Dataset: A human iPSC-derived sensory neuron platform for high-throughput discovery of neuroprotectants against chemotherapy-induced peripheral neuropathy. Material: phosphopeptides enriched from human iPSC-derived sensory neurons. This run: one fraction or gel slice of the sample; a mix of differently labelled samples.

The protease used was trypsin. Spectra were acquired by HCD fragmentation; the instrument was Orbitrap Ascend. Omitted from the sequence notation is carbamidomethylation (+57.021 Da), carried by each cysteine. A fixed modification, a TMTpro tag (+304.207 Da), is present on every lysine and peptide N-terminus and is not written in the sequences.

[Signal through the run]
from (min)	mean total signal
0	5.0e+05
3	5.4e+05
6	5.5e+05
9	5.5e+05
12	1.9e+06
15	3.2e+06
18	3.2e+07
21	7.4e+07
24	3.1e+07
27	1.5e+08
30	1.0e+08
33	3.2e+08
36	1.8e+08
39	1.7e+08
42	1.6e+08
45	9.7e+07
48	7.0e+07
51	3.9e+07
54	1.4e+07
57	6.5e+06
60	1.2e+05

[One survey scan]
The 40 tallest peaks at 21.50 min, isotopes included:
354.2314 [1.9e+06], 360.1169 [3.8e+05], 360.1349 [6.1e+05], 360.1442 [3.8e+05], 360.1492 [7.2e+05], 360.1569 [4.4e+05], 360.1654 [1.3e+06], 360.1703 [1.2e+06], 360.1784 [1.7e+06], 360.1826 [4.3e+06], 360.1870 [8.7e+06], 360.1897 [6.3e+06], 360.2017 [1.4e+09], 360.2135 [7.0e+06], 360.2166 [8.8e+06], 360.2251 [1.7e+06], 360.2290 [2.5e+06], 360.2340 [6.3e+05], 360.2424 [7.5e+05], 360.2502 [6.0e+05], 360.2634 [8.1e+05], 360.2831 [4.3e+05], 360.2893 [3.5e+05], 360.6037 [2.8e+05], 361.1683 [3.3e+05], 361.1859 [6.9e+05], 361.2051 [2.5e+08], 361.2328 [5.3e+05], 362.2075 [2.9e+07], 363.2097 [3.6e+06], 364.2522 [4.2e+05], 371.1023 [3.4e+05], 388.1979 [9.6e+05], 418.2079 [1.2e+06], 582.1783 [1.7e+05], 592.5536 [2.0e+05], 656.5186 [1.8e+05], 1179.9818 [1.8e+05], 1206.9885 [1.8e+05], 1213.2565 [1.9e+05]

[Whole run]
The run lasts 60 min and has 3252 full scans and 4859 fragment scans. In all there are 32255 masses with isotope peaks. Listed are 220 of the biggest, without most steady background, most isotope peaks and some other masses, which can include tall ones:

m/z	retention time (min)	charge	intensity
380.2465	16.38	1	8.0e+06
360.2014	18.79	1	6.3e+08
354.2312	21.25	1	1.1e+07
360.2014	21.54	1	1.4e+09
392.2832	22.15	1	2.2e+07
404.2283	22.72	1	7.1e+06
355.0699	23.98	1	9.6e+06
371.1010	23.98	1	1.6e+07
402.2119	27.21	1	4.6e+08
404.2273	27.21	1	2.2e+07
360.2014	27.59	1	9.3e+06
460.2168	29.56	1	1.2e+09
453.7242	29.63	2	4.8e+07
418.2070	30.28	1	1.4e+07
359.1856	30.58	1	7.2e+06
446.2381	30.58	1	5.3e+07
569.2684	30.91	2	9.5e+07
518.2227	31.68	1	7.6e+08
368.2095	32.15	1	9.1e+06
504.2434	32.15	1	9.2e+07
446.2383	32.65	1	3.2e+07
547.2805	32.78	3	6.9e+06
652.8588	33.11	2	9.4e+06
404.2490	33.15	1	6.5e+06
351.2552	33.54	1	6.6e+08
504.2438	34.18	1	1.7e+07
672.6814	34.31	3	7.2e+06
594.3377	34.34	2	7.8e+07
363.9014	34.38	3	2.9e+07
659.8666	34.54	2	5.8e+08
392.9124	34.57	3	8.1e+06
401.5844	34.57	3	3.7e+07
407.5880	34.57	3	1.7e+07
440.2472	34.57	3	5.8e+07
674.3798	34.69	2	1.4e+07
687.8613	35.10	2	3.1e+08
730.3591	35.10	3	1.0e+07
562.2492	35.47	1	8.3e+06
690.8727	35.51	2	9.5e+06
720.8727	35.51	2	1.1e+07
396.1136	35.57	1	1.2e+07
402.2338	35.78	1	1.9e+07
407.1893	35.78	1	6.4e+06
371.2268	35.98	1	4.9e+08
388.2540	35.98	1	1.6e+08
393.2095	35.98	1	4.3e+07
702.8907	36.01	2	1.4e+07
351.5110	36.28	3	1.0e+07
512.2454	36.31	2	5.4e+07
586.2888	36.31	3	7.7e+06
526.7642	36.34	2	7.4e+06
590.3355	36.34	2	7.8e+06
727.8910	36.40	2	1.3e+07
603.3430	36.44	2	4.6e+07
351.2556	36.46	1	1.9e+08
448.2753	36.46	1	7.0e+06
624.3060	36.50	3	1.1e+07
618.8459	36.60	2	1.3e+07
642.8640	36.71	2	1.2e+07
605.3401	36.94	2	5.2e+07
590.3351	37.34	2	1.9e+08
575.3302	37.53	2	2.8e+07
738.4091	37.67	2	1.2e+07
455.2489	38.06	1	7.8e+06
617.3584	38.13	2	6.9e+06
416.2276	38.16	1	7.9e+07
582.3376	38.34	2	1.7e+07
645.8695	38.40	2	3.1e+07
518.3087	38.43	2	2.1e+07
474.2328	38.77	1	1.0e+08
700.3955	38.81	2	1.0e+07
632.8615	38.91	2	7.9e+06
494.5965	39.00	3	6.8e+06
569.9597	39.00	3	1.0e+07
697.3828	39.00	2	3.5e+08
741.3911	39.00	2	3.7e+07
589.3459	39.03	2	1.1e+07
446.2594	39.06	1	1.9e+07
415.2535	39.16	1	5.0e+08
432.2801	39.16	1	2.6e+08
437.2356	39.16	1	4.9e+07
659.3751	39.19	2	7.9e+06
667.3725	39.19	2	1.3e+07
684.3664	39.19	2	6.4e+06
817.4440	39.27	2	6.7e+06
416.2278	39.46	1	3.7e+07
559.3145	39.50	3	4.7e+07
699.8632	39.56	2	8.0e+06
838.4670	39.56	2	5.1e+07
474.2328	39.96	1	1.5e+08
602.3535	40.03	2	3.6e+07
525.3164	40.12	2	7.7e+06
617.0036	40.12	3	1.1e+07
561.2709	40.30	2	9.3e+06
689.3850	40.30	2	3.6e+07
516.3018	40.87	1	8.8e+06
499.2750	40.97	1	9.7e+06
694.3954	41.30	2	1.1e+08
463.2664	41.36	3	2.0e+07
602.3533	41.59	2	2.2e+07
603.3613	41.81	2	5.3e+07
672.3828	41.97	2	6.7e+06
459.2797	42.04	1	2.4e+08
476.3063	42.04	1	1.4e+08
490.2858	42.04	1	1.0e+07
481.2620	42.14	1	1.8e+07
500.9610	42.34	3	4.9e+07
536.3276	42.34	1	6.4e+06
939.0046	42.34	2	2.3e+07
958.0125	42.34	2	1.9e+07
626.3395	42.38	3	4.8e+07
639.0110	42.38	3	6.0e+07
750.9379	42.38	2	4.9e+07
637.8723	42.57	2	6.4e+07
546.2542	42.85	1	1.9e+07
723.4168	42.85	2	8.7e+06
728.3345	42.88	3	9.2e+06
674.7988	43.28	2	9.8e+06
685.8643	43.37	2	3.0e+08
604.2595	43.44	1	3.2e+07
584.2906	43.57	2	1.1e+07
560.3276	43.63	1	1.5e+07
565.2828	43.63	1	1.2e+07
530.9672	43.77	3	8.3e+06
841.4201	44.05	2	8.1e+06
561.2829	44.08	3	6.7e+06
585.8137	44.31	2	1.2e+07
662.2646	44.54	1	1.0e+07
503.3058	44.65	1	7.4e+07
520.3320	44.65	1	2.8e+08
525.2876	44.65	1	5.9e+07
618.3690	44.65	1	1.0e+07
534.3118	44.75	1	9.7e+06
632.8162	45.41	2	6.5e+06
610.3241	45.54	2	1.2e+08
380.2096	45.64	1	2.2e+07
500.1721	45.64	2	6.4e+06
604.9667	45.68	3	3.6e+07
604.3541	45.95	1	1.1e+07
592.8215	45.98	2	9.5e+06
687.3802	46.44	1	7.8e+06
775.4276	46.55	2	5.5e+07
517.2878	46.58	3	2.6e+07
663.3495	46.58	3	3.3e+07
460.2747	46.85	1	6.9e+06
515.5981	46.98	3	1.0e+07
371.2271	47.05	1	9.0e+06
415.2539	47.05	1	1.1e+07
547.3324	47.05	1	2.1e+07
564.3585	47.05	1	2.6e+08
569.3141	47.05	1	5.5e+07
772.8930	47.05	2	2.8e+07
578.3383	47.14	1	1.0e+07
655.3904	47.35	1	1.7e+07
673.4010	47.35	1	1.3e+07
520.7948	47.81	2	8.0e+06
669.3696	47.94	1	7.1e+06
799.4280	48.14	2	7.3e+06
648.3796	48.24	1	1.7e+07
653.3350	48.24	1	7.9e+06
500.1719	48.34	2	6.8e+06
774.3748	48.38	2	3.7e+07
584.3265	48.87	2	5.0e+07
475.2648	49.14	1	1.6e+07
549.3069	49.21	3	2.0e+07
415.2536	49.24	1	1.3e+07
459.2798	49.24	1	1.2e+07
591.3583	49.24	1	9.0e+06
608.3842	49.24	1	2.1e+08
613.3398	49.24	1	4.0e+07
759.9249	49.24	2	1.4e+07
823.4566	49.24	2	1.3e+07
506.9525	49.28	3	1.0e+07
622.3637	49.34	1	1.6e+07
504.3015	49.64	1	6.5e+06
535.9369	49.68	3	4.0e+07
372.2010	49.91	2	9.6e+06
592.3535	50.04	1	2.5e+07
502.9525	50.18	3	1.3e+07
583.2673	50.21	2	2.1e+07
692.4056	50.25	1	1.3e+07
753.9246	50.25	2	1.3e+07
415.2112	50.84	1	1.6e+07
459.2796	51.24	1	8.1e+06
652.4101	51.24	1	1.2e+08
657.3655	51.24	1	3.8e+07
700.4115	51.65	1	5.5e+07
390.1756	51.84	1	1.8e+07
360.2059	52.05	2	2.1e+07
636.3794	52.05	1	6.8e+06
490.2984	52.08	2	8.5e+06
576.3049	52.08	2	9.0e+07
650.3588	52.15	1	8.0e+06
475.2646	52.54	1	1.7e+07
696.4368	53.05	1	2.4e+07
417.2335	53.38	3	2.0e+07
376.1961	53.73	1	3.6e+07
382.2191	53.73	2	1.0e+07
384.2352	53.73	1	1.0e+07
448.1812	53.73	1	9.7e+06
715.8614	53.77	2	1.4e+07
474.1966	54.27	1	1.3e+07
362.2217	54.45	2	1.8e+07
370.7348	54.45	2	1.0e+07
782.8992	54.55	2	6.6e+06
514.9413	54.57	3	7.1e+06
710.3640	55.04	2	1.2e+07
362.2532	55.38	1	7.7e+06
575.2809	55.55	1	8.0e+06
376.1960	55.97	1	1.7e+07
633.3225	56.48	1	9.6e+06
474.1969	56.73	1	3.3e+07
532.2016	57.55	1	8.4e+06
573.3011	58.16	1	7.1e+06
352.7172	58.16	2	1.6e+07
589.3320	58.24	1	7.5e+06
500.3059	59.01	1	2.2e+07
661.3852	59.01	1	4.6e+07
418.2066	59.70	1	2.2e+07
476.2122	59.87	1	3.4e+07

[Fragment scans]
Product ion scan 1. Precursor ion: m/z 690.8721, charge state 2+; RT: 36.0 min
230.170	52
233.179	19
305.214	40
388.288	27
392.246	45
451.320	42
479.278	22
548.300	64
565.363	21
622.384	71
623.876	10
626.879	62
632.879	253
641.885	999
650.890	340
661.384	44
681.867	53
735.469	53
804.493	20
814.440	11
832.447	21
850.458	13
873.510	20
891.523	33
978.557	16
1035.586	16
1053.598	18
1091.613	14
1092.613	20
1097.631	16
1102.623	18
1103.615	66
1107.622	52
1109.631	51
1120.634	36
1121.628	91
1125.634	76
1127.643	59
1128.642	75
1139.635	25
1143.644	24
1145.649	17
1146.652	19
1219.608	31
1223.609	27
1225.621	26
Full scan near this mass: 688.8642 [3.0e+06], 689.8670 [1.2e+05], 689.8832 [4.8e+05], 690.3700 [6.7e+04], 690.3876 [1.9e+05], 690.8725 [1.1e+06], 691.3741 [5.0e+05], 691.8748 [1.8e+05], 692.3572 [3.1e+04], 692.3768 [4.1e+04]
Peaks accounted for: {"451.320": "y1", "565.363": "y2", "622.384": "y3", "735.469": "y4", "392.246": "b1", "479.278": "b2", "804.493": "y5-H3PO4", "891.523": "y6-H3PO4", "548.300": "b3-H3PO4", "661.384": "b4-H3PO4", "832.447": "b6-H3PO4", "641.885": "p-H3PO4^2", "681.867": "p-H2O^2", "305.214": "whole tag"}
Peptide: SSS(ph)LGNK (confidence 0.98)
Protein: Serine/threonine-protein kinase WNK1 (WNK1, Q9H4A3) (or a close relative)

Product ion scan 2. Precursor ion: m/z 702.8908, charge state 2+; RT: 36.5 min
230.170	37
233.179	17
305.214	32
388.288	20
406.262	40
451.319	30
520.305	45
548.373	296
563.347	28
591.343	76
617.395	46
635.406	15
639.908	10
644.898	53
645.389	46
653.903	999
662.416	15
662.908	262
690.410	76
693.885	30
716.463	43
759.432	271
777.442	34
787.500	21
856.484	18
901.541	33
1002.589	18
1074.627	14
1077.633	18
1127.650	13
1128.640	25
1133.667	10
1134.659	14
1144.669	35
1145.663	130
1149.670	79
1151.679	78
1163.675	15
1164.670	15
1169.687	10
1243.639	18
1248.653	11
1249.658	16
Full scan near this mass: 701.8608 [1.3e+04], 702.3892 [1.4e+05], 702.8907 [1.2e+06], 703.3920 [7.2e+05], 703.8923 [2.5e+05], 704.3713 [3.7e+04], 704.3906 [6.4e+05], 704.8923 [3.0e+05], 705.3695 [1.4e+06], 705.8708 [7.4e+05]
Peaks accounted for: {"451.319": "y1", "548.373": "y2", "406.262": "b1", "520.305": "b2", "591.343": "b3", "690.410": "b4", "617.395": "y3-H3PO4", "716.463": "y4-H3PO4", "787.500": "y5-H3PO4", "901.541": "y6-H3PO4", "759.432": "b5-H3PO4", "856.484": "b6-H3PO4", "563.347": "a3", "662.416": "a4", "653.903": "p-H3PO4^2", "693.885": "p-H2O^2", "305.214": "whole tag"}
Peptide: TNAVS(ph)PK (confidence 0.99)
Protein: Dynamin-binding protein (DNMBP, Q6XZF7)

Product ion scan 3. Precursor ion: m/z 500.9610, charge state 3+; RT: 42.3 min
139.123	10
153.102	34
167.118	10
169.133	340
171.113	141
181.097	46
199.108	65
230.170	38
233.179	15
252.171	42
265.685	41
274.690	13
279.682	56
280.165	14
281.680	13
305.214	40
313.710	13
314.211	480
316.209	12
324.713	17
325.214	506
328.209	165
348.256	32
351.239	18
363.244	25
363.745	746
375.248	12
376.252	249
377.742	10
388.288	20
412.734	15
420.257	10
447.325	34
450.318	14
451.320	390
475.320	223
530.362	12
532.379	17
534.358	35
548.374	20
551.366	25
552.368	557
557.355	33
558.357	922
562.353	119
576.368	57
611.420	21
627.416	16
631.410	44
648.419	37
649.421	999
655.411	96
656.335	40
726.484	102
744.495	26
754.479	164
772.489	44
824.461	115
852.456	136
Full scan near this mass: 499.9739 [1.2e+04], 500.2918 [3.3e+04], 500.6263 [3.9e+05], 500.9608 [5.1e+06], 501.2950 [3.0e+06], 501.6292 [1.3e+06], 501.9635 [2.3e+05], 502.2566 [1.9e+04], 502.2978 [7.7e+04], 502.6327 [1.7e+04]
Peaks accounted for: {"451.320": "y1", "552.368": "y2", "649.421": "y3", "325.214": "y3^2", "376.252": "b1", "475.320": "b2", "656.335": "b3", "852.456": "b5", "534.358": "y2-H2O", "631.410": "y3-H2O", "316.209": "y3-H2O^2", "558.357": "b3-H3PO4", "655.411": "b4-H3PO4", "754.479": "b5-H3PO4", "348.256": "a1", "447.325": "a2", "824.461": "a5", "171.113": "internal PT-CO", "181.097": "internal PT-H2O", "199.108": "internal PT", "305.214": "whole tag"}
Peptide: AVT(ph)PVPTK (confidence 0.99)
Protein: La-related protein 1 (LARP1, Q6PKG0)

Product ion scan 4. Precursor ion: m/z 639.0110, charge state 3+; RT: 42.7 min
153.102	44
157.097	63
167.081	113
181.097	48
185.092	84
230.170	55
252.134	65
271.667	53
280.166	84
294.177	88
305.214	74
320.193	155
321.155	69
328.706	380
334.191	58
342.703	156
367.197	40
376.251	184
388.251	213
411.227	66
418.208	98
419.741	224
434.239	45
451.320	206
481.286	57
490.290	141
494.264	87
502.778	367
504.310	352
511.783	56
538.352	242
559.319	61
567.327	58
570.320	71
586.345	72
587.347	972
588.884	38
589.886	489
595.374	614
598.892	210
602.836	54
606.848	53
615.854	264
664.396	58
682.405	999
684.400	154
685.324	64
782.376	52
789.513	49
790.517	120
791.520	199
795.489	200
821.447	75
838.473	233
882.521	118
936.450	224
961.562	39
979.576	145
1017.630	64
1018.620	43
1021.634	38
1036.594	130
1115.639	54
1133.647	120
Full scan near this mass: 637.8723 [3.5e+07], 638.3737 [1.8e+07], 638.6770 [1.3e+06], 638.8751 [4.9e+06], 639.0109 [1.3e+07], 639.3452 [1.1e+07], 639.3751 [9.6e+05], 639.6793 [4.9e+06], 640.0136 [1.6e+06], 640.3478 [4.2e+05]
Peaks accounted for: {"451.320": "y1", "538.352": "y2", "595.374": "y3", "682.405": "y4", "795.489": "y5", "882.521": "y6", "979.576": "y7", "490.290": "y7^2", "1036.594": "y8", "1133.647": "y9", "567.327": "y9^2", "615.854": "y10^2", "376.251": "b1", "504.310": "b2", "685.324": "b3", "782.376": "b4", "936.450": "b6", "664.396": "y4-H2O", "961.562": "y7-H2O", "481.286": "y7-H2O^2", "1115.639": "y9-H2O", "606.848": "y10-H2O^2", "587.347": "b3-H3PO4", "684.400": "b4-H3PO4", "838.473": "b6-H3PO4", "157.097": "internal PS-CO", "167.081": "internal PS-H2O", "185.092": "internal PS", "252.134": "internal PPG", "305.214": "whole tag"}
Peptide: AQT(ph)PPGPSLSGSK (confidence 0.99)
Protein: Serine/arginine repetitive matrix protein 2 (SRRM2, Q9UQ35)

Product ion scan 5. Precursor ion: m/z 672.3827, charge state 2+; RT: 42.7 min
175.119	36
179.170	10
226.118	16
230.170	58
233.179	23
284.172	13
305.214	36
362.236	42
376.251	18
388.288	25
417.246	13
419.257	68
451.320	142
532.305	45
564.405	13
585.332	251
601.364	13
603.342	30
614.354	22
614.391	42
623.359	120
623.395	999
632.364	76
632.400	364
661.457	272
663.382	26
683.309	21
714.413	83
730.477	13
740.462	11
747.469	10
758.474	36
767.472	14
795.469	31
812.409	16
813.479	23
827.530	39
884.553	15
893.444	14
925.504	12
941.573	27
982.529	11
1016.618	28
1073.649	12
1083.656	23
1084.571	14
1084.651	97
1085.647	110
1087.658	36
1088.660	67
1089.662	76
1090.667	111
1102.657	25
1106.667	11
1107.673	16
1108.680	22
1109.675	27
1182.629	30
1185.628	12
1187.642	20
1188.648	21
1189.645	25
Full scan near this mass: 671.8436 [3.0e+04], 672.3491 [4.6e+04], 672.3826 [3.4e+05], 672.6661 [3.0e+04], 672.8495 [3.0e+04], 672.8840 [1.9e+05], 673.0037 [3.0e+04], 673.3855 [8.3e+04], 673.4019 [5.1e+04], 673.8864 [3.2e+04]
Peaks accounted for: {"451.320": "y1", "564.405": "y2", "661.457": "y3", "925.504": "y5", "982.529": "y6", "362.236": "b1", "419.257": "b2", "683.309": "b4", "893.444": "b6", "730.477": "y4-H3PO4", "827.530": "y5-H3PO4", "884.553": "y6-H3PO4", "585.332": "b4-H3PO4", "795.469": "b6-H3PO4", "623.395": "p-H3PO4^2", "663.382": "p-H2O^2", "305.214": "whole tag"}
Peptide: GGPS(ph)PLK (confidence 0.99)
Protein: Adhesion G-protein coupled receptor G1 (ADGRG1, Q9Y653) (or a close relative)

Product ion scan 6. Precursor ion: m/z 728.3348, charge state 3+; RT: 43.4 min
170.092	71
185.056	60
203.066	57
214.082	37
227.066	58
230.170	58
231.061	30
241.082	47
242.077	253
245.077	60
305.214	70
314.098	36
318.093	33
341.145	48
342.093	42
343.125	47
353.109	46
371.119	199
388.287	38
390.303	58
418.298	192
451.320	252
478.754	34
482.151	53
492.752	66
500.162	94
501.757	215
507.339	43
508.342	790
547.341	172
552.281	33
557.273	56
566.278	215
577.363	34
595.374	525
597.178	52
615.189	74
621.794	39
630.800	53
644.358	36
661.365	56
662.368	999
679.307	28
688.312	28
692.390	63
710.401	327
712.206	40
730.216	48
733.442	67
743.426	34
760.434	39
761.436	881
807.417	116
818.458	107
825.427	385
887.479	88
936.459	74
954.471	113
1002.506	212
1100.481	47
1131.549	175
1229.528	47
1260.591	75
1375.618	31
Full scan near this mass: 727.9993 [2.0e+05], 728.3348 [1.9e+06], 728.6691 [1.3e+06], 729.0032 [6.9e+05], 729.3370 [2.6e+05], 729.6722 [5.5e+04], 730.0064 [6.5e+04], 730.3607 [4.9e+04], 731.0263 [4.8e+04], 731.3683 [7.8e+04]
Peaks accounted for: {"451.320": "y1", "508.342": "y2", "595.374": "y3", "710.401": "y4", "825.427": "y5", "954.471": "y6", "418.298": "b1", "547.341": "b2", "662.368": "b3", "761.436": "b4", "818.458": "b5", "1100.481": "b7", "1229.528": "b8", "577.363": "y3-H2O", "692.390": "y4-H2O", "807.417": "y5-H2O", "936.459": "y6-H2O", "644.358": "b3-H2O", "743.426": "b4-H2O", "887.479": "b6-H3PO4", "1002.506": "b7-H3PO4", "1131.549": "b8-H3PO4", "1260.591": "b9-H3PO4", "1375.618": "b10-H3PO4", "390.303": "a1", "733.442": "a4", "185.056": "internal DS-H2O", "203.066": "internal DS", "227.066": "internal ED-H2O", "231.061": "internal DD", "245.077": "internal ED", "318.093": "internal DDS", "305.214": "whole tag"}
Peptide: IEDVGS(ph)DEEDDSGK (confidence 0.99)
Protein: Heat shock protein HSP 90-beta (HSP90AB1, P08238) (or a close relative)

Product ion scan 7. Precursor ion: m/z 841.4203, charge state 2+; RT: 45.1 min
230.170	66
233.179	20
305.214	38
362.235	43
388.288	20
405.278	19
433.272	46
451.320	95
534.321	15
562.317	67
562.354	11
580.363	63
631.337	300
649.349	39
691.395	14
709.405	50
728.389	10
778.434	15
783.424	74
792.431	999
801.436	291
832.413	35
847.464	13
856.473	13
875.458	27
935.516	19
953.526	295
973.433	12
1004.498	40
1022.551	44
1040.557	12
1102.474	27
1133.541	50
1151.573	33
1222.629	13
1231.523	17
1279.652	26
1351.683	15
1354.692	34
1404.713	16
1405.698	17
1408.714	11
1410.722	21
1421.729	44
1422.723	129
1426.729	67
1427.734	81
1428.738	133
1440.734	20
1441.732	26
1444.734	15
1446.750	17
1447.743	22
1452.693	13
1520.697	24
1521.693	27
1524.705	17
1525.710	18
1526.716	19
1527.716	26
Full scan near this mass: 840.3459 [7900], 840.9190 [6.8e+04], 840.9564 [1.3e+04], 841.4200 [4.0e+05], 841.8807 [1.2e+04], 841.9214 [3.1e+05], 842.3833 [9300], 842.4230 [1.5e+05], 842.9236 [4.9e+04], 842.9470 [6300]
Peaks accounted for: {"451.320": "y1", "580.363": "y2", "709.405": "y3", "856.473": "y4", "953.526": "y5", "362.235": "b1", "433.272": "b2", "562.317": "b3", "973.433": "b6", "1102.474": "b7", "1231.523": "b8", "562.354": "y2-H2O", "691.395": "y3-H2O", "935.516": "y5-H2O", "1022.551": "y6-H3PO4", "1222.629": "y8-H3PO4", "631.337": "b4-H3PO4", "728.389": "b5-H3PO4", "875.458": "b6-H3PO4", "1004.498": "b7-H3PO4", "1133.541": "b8-H3PO4", "405.278": "a2", "534.321": "a3", "792.431": "p-H3PO4^2", "832.413": "p-H2O^2", "305.214": "whole tag"}
Peptide: GAES(ph)PFEEK (confidence 0.99)
Protein: Microtubule-associated protein 1B (MAP1B, P46821)

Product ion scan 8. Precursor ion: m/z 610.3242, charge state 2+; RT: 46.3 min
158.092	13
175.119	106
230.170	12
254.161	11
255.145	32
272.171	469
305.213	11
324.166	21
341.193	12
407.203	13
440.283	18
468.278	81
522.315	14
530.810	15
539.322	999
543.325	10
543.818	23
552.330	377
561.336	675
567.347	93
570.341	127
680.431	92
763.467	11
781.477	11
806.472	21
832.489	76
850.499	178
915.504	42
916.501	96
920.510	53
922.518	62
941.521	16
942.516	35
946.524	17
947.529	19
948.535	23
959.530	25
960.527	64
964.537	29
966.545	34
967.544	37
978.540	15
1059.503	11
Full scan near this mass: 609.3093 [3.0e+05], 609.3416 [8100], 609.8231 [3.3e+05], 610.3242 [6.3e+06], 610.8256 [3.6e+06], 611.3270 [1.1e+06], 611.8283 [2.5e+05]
Peaks accounted for: {"175.119": "y1", "272.171": "y2", "468.278": "b1", "567.347": "b2", "680.431": "b3", "781.477": "b4", "158.092": "y1-NH3", "254.161": "y2-H2O", "255.145": "y2-NH3", "341.193": "y3-H3PO4", "763.467": "b4-H2O", "850.499": "b5-H3PO4", "440.283": "a1", "561.336": "p-H3PO4^2", "305.213": "whole tag"}
Peptide: YVLTS(ph)PR (confidence 0.99)
Protein: Coiled-coil domain-containing protein 177 (CCDC177, Q9NQR7)

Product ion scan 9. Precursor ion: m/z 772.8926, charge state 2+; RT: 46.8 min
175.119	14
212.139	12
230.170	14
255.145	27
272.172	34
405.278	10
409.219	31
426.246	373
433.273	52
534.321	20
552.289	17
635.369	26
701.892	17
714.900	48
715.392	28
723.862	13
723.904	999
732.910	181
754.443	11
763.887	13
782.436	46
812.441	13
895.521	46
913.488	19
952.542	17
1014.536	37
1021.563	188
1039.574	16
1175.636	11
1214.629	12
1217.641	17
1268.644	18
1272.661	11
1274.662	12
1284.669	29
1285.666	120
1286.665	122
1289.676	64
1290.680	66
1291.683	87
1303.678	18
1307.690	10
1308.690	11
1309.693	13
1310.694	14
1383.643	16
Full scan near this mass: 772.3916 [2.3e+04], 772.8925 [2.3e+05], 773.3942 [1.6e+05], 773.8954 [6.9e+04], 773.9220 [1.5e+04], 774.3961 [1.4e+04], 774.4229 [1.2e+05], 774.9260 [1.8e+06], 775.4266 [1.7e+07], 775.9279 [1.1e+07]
Peaks accounted for: {"175.119": "y1", "272.172": "y2", "426.246": "y4", "433.273": "b1", "534.321": "b2", "635.369": "b3", "782.436": "b4", "895.521": "b5", "952.542": "b6", "255.145": "y2-NH3", "409.219": "y4-NH3", "552.289": "y6-H3PO4", "812.441": "y8-H3PO4", "913.488": "y9-H3PO4", "1014.536": "y10-H3PO4", "1021.563": "b7-H3PO4", "1175.636": "b9-H3PO4", "405.278": "a1", "754.443": "a4", "723.904": "p-H3PO4^2", "763.887": "p-H2O^2"}
Peptide: QTTFLGS(ph)PGPR (confidence 0.99)
Protein: Oxysterol-binding protein-related protein 5 (OSBPL5, Q9H0X9)

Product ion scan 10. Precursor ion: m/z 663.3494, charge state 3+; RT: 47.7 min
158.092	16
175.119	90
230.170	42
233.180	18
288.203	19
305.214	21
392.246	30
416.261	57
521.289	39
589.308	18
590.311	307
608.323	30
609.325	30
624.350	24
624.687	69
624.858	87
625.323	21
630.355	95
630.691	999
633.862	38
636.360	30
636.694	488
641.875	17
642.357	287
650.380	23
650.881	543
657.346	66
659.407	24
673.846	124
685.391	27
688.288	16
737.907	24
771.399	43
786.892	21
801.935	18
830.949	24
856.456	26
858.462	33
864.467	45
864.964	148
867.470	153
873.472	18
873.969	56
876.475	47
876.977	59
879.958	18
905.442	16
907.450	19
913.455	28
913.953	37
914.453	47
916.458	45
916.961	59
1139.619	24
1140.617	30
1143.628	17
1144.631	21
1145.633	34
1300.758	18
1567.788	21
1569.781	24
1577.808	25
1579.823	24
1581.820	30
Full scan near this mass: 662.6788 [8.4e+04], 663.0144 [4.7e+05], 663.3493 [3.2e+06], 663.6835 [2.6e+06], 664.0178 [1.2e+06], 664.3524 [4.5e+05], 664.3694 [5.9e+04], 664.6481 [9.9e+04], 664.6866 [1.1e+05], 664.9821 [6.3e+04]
Peaks accounted for: {"175.119": "y1", "288.203": "y2", "416.261": "y3", "642.357": "y5", "771.399": "y6", "1300.758": "y8", "650.881": "y8^2", "392.246": "b1", "521.289": "b2", "688.288": "b3", "609.325": "b5^2", "673.846": "b6^2", "786.892": "b8^2", "158.092": "y1-NH3", "624.350": "y5-H2O", "641.875": "y8-H2O^2", "685.391": "y9-H3PO4^2", "590.311": "b3-H3PO4", "624.858": "b6-H3PO4^2", "737.907": "b8-H3PO4^2", "801.935": "b9-H3PO4^2", "630.691": "p-H3PO4^3", "657.346": "p-H2O^3", "659.407": "internal PKE", "305.214": "whole tag"}
Peptide: SES(ph)PKEPEQLR (confidence 0.99)
Protein: Heterogeneous nuclear ribonucleoprotein A1 (HNRNPA1, P09651) (or a close relative)

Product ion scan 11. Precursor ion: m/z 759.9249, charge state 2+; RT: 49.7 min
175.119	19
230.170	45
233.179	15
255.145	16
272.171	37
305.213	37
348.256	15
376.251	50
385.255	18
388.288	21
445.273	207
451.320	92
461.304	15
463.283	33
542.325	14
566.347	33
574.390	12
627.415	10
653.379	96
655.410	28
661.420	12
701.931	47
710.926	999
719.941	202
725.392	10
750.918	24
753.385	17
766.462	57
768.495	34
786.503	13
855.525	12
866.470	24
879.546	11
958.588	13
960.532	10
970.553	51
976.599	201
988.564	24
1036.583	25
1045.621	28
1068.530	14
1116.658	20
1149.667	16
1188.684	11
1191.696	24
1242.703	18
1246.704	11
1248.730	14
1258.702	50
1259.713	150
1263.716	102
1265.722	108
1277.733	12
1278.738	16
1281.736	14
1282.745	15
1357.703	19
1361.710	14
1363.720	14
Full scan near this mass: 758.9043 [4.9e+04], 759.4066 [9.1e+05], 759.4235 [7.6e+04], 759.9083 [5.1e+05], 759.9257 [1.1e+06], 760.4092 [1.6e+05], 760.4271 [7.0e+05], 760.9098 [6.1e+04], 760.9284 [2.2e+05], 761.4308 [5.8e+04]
Peaks accounted for: {"451.320": "y1", "566.347": "y2", "653.379": "y3", "766.462": "y4", "879.546": "y5", "976.599": "y6", "376.251": "b1", "753.385": "b4", "866.470": "b5", "1068.530": "b7", "958.588": "y6-H2O", "1045.621": "y7-H3PO4", "445.273": "b2-H3PO4", "542.325": "b3-H3PO4", "655.410": "b4-H3PO4", "768.495": "b5-H3PO4", "855.525": "b6-H3PO4", "970.553": "b7-H3PO4", "348.256": "a1", "725.392": "a4", "750.918": "p-H2O^2", "305.213": "whole tag"}
Peptide: AS(ph)PLLSDK (confidence 0.99)
Protein: Dedicator of cytokinesis protein 4 (DOCK4, Q8N1I0)

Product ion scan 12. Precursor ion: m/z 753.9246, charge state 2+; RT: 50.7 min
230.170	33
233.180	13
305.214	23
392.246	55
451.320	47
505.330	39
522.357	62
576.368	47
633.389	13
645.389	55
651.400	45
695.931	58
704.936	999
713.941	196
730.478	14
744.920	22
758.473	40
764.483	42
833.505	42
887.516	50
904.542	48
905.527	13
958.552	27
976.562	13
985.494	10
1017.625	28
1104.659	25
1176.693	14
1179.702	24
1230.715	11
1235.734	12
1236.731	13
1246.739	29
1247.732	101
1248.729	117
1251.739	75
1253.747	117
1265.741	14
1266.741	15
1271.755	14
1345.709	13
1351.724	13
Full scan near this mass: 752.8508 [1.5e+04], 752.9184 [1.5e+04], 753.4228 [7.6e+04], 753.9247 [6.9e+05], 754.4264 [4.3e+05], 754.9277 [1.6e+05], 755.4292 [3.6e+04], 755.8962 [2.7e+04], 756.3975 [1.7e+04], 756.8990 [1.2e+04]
Peaks accounted for: {"451.320": "y1", "522.357": "y2", "651.400": "y3", "764.483": "y4", "392.246": "b1", "505.330": "b2", "576.368": "b3", "985.494": "b6", "633.389": "y3-H2O", "833.505": "y5-H3PO4", "904.542": "y6-H3PO4", "1017.625": "y7-H3PO4", "645.389": "b4-H3PO4", "758.473": "b5-H3PO4", "887.516": "b6-H3PO4", "958.552": "b7-H3PO4", "704.936": "p-H3PO4^2", "744.920": "p-H2O^2", "305.214": "whole tag"}
Peptide: SLAS(ph)IEAK (confidence 0.99)
Protein: Protein ITPRID2 (ITPRID2, P28290)

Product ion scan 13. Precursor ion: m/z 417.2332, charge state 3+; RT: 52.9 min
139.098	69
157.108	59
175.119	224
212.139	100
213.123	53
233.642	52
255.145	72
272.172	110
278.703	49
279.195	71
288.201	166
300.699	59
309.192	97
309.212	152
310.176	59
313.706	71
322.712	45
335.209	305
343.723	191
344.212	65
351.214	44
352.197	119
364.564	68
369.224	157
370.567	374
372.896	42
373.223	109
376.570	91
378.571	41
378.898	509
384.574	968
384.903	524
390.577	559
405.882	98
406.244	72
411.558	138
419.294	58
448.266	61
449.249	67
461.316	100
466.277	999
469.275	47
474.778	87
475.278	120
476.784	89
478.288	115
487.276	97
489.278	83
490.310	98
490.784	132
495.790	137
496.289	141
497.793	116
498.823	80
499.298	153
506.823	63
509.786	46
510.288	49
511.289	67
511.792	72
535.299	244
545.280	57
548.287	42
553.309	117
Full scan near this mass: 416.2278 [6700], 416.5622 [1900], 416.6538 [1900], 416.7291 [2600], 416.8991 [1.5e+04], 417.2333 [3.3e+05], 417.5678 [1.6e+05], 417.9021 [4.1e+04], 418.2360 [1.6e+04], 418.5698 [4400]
Peaks accounted for: {"175.119": "y1", "272.172": "y2", "369.224": "y3", "466.277": "y4", "233.642": "y4^2", "461.316": "b1", "309.212": "b2^2", "157.108": "y1-H2O", "255.145": "y2-NH3", "351.214": "y3-H2O", "352.197": "y3-NH3", "448.266": "y4-H2O", "449.249": "y4-NH3", "535.299": "y5-H3PO4", "300.699": "b2-NH3^2", "343.723": "b3-H3PO4^2", "384.574": "p-H3PO4^3", "411.558": "p-NH3^3"}
Peptide: RRS(ph)PPPR (confidence 0.99)
Protein: Serine/arginine-rich splicing factor 3 (SRSF3, P84103) (or a close relative)

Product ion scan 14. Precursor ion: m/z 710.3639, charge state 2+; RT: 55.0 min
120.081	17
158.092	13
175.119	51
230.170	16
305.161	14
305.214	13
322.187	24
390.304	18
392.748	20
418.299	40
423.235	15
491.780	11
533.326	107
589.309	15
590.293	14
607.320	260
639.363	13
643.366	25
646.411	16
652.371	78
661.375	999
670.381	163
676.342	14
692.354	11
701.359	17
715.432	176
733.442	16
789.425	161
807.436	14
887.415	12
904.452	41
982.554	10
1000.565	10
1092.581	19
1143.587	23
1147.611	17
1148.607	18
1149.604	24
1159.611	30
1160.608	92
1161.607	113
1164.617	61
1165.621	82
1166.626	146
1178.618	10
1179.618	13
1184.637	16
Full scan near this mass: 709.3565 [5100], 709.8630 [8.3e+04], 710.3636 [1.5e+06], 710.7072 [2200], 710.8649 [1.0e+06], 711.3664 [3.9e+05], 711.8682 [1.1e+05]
Peaks accounted for: {"175.119": "y1", "322.187": "y2", "423.235": "y3", "607.320": "y5", "418.299": "b1", "533.326": "b2", "646.411": "b3", "158.092": "y1-NH3", "305.161": "y2-NH3", "589.309": "y5-H2O", "590.293": "y5-NH3", "676.342": "y6-H3PO4", "789.425": "y7-H3PO4", "904.452": "y8-H3PO4", "715.432": "b4-H3PO4", "1000.565": "b7-H3PO4", "390.304": "a1", "661.375": "p-H3PO4^2", "701.359": "p-H2O^2", "120.081": "imm(F)", "305.214": "whole tag"}
Peptide: IDIS(ph)PSTFR (confidence 0.98)
Protein: Thyroid hormone receptor-associated protein 3 (THRAP3, Q9Y2W1)

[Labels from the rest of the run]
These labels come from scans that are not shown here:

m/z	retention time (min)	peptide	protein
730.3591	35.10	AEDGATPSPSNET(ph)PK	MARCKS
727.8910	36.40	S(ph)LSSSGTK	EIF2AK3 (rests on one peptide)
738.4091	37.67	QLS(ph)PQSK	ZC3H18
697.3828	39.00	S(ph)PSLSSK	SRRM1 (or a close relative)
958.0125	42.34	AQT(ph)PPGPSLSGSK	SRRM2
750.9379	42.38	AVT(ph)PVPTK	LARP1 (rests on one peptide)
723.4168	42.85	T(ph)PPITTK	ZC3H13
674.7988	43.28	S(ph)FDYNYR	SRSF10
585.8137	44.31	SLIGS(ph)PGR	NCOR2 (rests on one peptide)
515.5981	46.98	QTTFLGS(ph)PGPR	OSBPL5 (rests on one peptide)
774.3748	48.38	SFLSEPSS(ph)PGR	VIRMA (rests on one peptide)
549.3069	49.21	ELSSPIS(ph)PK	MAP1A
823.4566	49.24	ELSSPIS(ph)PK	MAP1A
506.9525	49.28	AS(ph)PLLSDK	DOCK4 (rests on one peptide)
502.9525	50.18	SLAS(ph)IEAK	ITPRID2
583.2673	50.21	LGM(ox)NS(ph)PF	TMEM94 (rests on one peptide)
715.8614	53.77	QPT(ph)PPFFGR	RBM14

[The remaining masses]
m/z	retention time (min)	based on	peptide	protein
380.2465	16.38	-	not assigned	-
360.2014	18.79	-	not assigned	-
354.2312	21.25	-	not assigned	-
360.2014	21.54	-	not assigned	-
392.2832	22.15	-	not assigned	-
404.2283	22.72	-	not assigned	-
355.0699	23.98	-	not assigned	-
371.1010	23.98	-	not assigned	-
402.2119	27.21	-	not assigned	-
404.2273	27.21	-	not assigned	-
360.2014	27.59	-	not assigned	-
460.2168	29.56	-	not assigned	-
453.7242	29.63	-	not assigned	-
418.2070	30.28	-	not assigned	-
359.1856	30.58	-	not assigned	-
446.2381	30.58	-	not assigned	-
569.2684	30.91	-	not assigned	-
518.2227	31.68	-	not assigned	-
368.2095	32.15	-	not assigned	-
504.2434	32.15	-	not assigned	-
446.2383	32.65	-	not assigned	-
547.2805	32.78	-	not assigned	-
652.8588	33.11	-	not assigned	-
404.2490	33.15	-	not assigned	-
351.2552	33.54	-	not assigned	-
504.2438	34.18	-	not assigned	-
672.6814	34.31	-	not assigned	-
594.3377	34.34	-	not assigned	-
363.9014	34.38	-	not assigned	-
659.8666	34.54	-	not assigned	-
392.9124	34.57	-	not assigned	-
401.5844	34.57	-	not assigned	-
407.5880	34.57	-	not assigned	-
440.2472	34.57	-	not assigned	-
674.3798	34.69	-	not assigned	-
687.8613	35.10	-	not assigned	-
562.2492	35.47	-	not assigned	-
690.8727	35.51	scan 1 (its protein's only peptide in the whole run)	SSS(ph)LGNK	WNK1 (or a close relative) (rests on one peptide)
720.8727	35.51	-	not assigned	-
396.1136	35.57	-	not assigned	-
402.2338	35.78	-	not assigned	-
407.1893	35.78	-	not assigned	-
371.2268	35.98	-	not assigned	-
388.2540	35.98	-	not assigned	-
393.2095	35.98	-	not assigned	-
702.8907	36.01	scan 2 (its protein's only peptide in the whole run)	TNAVS(ph)PK	DNMBP (rests on one peptide)
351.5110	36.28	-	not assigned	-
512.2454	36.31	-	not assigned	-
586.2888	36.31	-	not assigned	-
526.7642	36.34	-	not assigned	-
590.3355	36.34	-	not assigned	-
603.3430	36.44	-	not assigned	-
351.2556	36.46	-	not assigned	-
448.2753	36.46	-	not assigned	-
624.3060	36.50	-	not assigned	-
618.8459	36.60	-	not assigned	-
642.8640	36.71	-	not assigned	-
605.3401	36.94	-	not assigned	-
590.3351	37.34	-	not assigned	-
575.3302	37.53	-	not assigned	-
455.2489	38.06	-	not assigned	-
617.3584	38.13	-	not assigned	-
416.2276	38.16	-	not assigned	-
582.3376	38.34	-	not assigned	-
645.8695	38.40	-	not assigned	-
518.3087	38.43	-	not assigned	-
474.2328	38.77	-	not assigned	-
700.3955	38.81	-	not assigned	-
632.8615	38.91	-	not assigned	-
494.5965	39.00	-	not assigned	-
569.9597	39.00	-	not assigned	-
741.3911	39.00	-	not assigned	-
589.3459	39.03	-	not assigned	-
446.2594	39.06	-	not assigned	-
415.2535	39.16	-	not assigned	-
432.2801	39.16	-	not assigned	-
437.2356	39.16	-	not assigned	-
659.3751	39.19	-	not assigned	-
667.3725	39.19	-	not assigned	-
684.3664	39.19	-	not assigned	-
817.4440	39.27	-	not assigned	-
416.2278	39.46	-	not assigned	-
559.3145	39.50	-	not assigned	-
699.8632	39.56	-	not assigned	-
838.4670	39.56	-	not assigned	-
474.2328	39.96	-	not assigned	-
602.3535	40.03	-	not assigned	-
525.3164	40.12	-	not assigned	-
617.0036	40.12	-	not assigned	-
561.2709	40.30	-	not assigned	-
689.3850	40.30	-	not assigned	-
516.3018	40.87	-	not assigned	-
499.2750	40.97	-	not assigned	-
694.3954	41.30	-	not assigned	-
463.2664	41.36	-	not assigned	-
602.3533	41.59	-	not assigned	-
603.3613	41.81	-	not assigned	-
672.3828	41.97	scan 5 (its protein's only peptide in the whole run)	GGPS(ph)PLK	ADGRG1 (or a close relative) (rests on one peptide)
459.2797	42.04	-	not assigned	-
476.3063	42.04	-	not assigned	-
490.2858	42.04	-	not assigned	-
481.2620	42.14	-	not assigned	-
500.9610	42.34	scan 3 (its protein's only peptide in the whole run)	AVT(ph)PVPTK	LARP1 (rests on one peptide)
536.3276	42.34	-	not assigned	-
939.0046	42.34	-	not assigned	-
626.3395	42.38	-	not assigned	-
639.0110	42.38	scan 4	AQT(ph)PPGPSLSGSK	SRRM2
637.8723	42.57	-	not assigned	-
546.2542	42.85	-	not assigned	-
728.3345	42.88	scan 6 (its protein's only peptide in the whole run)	IEDVGS(ph)DEEDDSGK	HSP90AB1 (or a close relative) (rests on one peptide)
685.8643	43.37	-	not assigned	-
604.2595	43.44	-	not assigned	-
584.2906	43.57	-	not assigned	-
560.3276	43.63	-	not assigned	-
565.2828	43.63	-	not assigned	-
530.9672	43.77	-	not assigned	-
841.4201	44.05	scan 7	GAES(ph)PFEEK	MAP1B
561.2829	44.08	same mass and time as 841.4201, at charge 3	GAES(ph)PFEEK	MAP1B
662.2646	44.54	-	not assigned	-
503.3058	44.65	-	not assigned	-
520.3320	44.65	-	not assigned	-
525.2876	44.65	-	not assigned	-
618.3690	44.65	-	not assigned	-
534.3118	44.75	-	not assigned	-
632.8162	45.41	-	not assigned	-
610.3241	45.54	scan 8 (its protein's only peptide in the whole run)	YVLTS(ph)PR	CCDC177 (rests on one peptide)
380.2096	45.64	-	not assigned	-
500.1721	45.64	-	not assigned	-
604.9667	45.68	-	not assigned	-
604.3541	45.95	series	likely a PEG-type polymer or detergent, in a series 44.026 Da apart in neutral mass	-
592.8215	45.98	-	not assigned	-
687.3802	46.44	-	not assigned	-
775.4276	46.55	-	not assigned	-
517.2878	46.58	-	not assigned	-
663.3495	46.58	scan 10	SES(ph)PKEPEQLR	HNRNPA1 (or a close relative)
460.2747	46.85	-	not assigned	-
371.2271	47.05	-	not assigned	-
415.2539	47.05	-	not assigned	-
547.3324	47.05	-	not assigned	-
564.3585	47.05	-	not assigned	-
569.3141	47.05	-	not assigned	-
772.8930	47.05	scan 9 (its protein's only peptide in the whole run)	QTTFLGS(ph)PGPR	OSBPL5 (rests on one peptide)
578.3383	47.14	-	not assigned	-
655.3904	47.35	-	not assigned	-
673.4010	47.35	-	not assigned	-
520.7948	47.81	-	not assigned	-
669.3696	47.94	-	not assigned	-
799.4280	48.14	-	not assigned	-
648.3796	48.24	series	likely a PEG-type polymer or detergent, in a series 44.026 Da apart in neutral mass	-
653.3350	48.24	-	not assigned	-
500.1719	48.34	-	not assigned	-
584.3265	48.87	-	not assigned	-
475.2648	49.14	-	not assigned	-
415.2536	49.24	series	likely a PEG-type polymer or detergent, in a series 44.026 Da apart in neutral mass	-
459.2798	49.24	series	likely a PEG-type polymer or detergent, in a series 44.026 Da apart in neutral mass	-
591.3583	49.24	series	likely a PEG-type polymer or detergent, in a series 44.026 Da apart in neutral mass	-
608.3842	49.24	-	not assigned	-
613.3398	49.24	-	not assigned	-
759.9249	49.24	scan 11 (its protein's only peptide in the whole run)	AS(ph)PLLSDK	DOCK4 (rests on one peptide)
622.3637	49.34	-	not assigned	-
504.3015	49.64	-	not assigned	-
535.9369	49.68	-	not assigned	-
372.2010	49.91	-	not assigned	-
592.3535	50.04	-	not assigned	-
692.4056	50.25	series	likely a PEG-type polymer or detergent, in a series 44.026 Da apart in neutral mass	-
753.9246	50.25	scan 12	SLAS(ph)IEAK	ITPRID2
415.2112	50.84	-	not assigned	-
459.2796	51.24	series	likely a PEG-type polymer or detergent, in a series 44.026 Da apart in neutral mass	-
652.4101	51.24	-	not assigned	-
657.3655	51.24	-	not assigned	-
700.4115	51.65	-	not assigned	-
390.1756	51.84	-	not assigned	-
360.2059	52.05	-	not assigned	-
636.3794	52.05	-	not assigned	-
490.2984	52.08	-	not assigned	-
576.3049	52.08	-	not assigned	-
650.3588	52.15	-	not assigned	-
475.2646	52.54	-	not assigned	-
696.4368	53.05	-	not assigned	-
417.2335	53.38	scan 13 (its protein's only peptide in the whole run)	RRS(ph)PPPR	SRSF3 (or a close relative) (rests on one peptide)
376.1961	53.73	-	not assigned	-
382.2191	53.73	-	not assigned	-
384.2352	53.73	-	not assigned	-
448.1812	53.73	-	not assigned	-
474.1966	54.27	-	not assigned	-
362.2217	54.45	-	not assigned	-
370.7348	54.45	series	likely a PEG-type polymer or detergent, in a series 44.026 Da apart in neutral mass	-
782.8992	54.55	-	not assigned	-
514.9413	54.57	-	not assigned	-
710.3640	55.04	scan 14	IDIS(ph)PSTFR	THRAP3
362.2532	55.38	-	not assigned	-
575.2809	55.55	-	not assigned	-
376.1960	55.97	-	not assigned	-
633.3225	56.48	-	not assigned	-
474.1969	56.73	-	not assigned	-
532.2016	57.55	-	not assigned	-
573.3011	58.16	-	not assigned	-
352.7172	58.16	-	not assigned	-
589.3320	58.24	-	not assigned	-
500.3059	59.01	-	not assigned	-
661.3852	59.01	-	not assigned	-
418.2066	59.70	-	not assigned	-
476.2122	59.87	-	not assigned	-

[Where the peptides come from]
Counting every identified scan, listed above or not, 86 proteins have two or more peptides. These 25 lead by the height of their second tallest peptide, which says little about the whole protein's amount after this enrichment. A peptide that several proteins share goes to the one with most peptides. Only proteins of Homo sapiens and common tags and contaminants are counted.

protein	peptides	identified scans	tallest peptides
Microtubule-associated protein 1B (MAP1B, P46821)	9	24	8.1e+06 5.5e+06 7.6e+05
Apoptotic chromatin condensation inducer in the nucleus (ACIN1, Q9UKV3)	2	7	6.2e+06 5.5e+06
Serine/arginine repetitive matrix protein 2 (SRRM2, Q9UQ35)	22	47	6.0e+07 3.8e+06 9.1e+05
Vimentin (VIM, P08670)	5	29	9.3e+07 2.9e+06 1.9e+06
Microtubule-associated protein tau (MAPT, P10636)	3	25	5.4e+06 2.4e+06 0
Neuroblast differentiation-associated protein AHNAK (AHNAK, Q09666)	5	9	4.3e+06 1.8e+06 1.9e+05
Thyroid hormone receptor-associated protein 3 (THRAP3, Q9Y2W1)	4	9	1.2e+07 1.7e+06 6.6e+05
Probable ATP-dependent RNA helicase DDX23 (DDX23, Q9BUQ8)	2	9	5.6e+06 1.6e+06
RNA-binding protein 14 (RBM14, Q96PK6)	2	7	1.4e+07 1.4e+06
Serine/arginine repetitive matrix protein 1 (SRRM1, Q8IYB3)	5	25	3.5e+08 1.3e+06 0
MARCKS-related protein (MARCKSL1, P49006)	3	11	7.2e+06 1.3e+06 1.1e+06
Catenin delta-2 (CTNND2, Q9UQB3)	5	10	1.7e+06 1.3e+06 0
Microtubule-associated protein 1A (MAP1A, P78559)	4	14	2.0e+07 1.2e+06 1.4e+05
Electrogenic sodium bicarbonate cotransporter 1 (SLC4A4, Q9Y6R1)	3	10	3.9e+06 1.1e+06 0
Paralemmin-1 (PALM, O75781)	3	5	1.5e+06 1.0e+06 3.3e+05
Thioredoxin-related transmembrane protein 1 (TMX1, Q9H3N1)	2	3	5.1e+06 8.2e+05
PC4 and SFRS1-interacting protein (PSIP1, O75475)	3	4	6.6e+05 6.3e+05 0
Glial fibrillary acidic protein (GFAP, P14136)	7	19	1.0e+06 5.2e+05 4.4e+05
Serine/threonine-protein kinase DCLK2 (DCLK2, Q8N568)	3	6	8.9e+05 5.2e+05 4.8e+05
Protein scribble homolog (SCRIB, Q14160)	3	8	5.0e+06 4.7e+05 1.6e+05
Splicing factor 3B subunit 1 (SF3B1, O75533)	2	2	8.9e+05 4.7e+05
Dihydropyrimidinase-related protein 2 (DPYSL2, Q16555)	2	2	5.8e+06 4.4e+05
Myristoylated alanine-rich C-kinase substrate (MARCKS, P29966)	2	6	1.0e+07 2.9e+05
RNA-binding protein 15 (RBM15, Q96T37)	2	4	5.9e+05 2.9e+05
Serine/threonine-protein kinase PRP4 homolog (PRP4K, Q13523)	2	2	4.4e+05 2.7e+05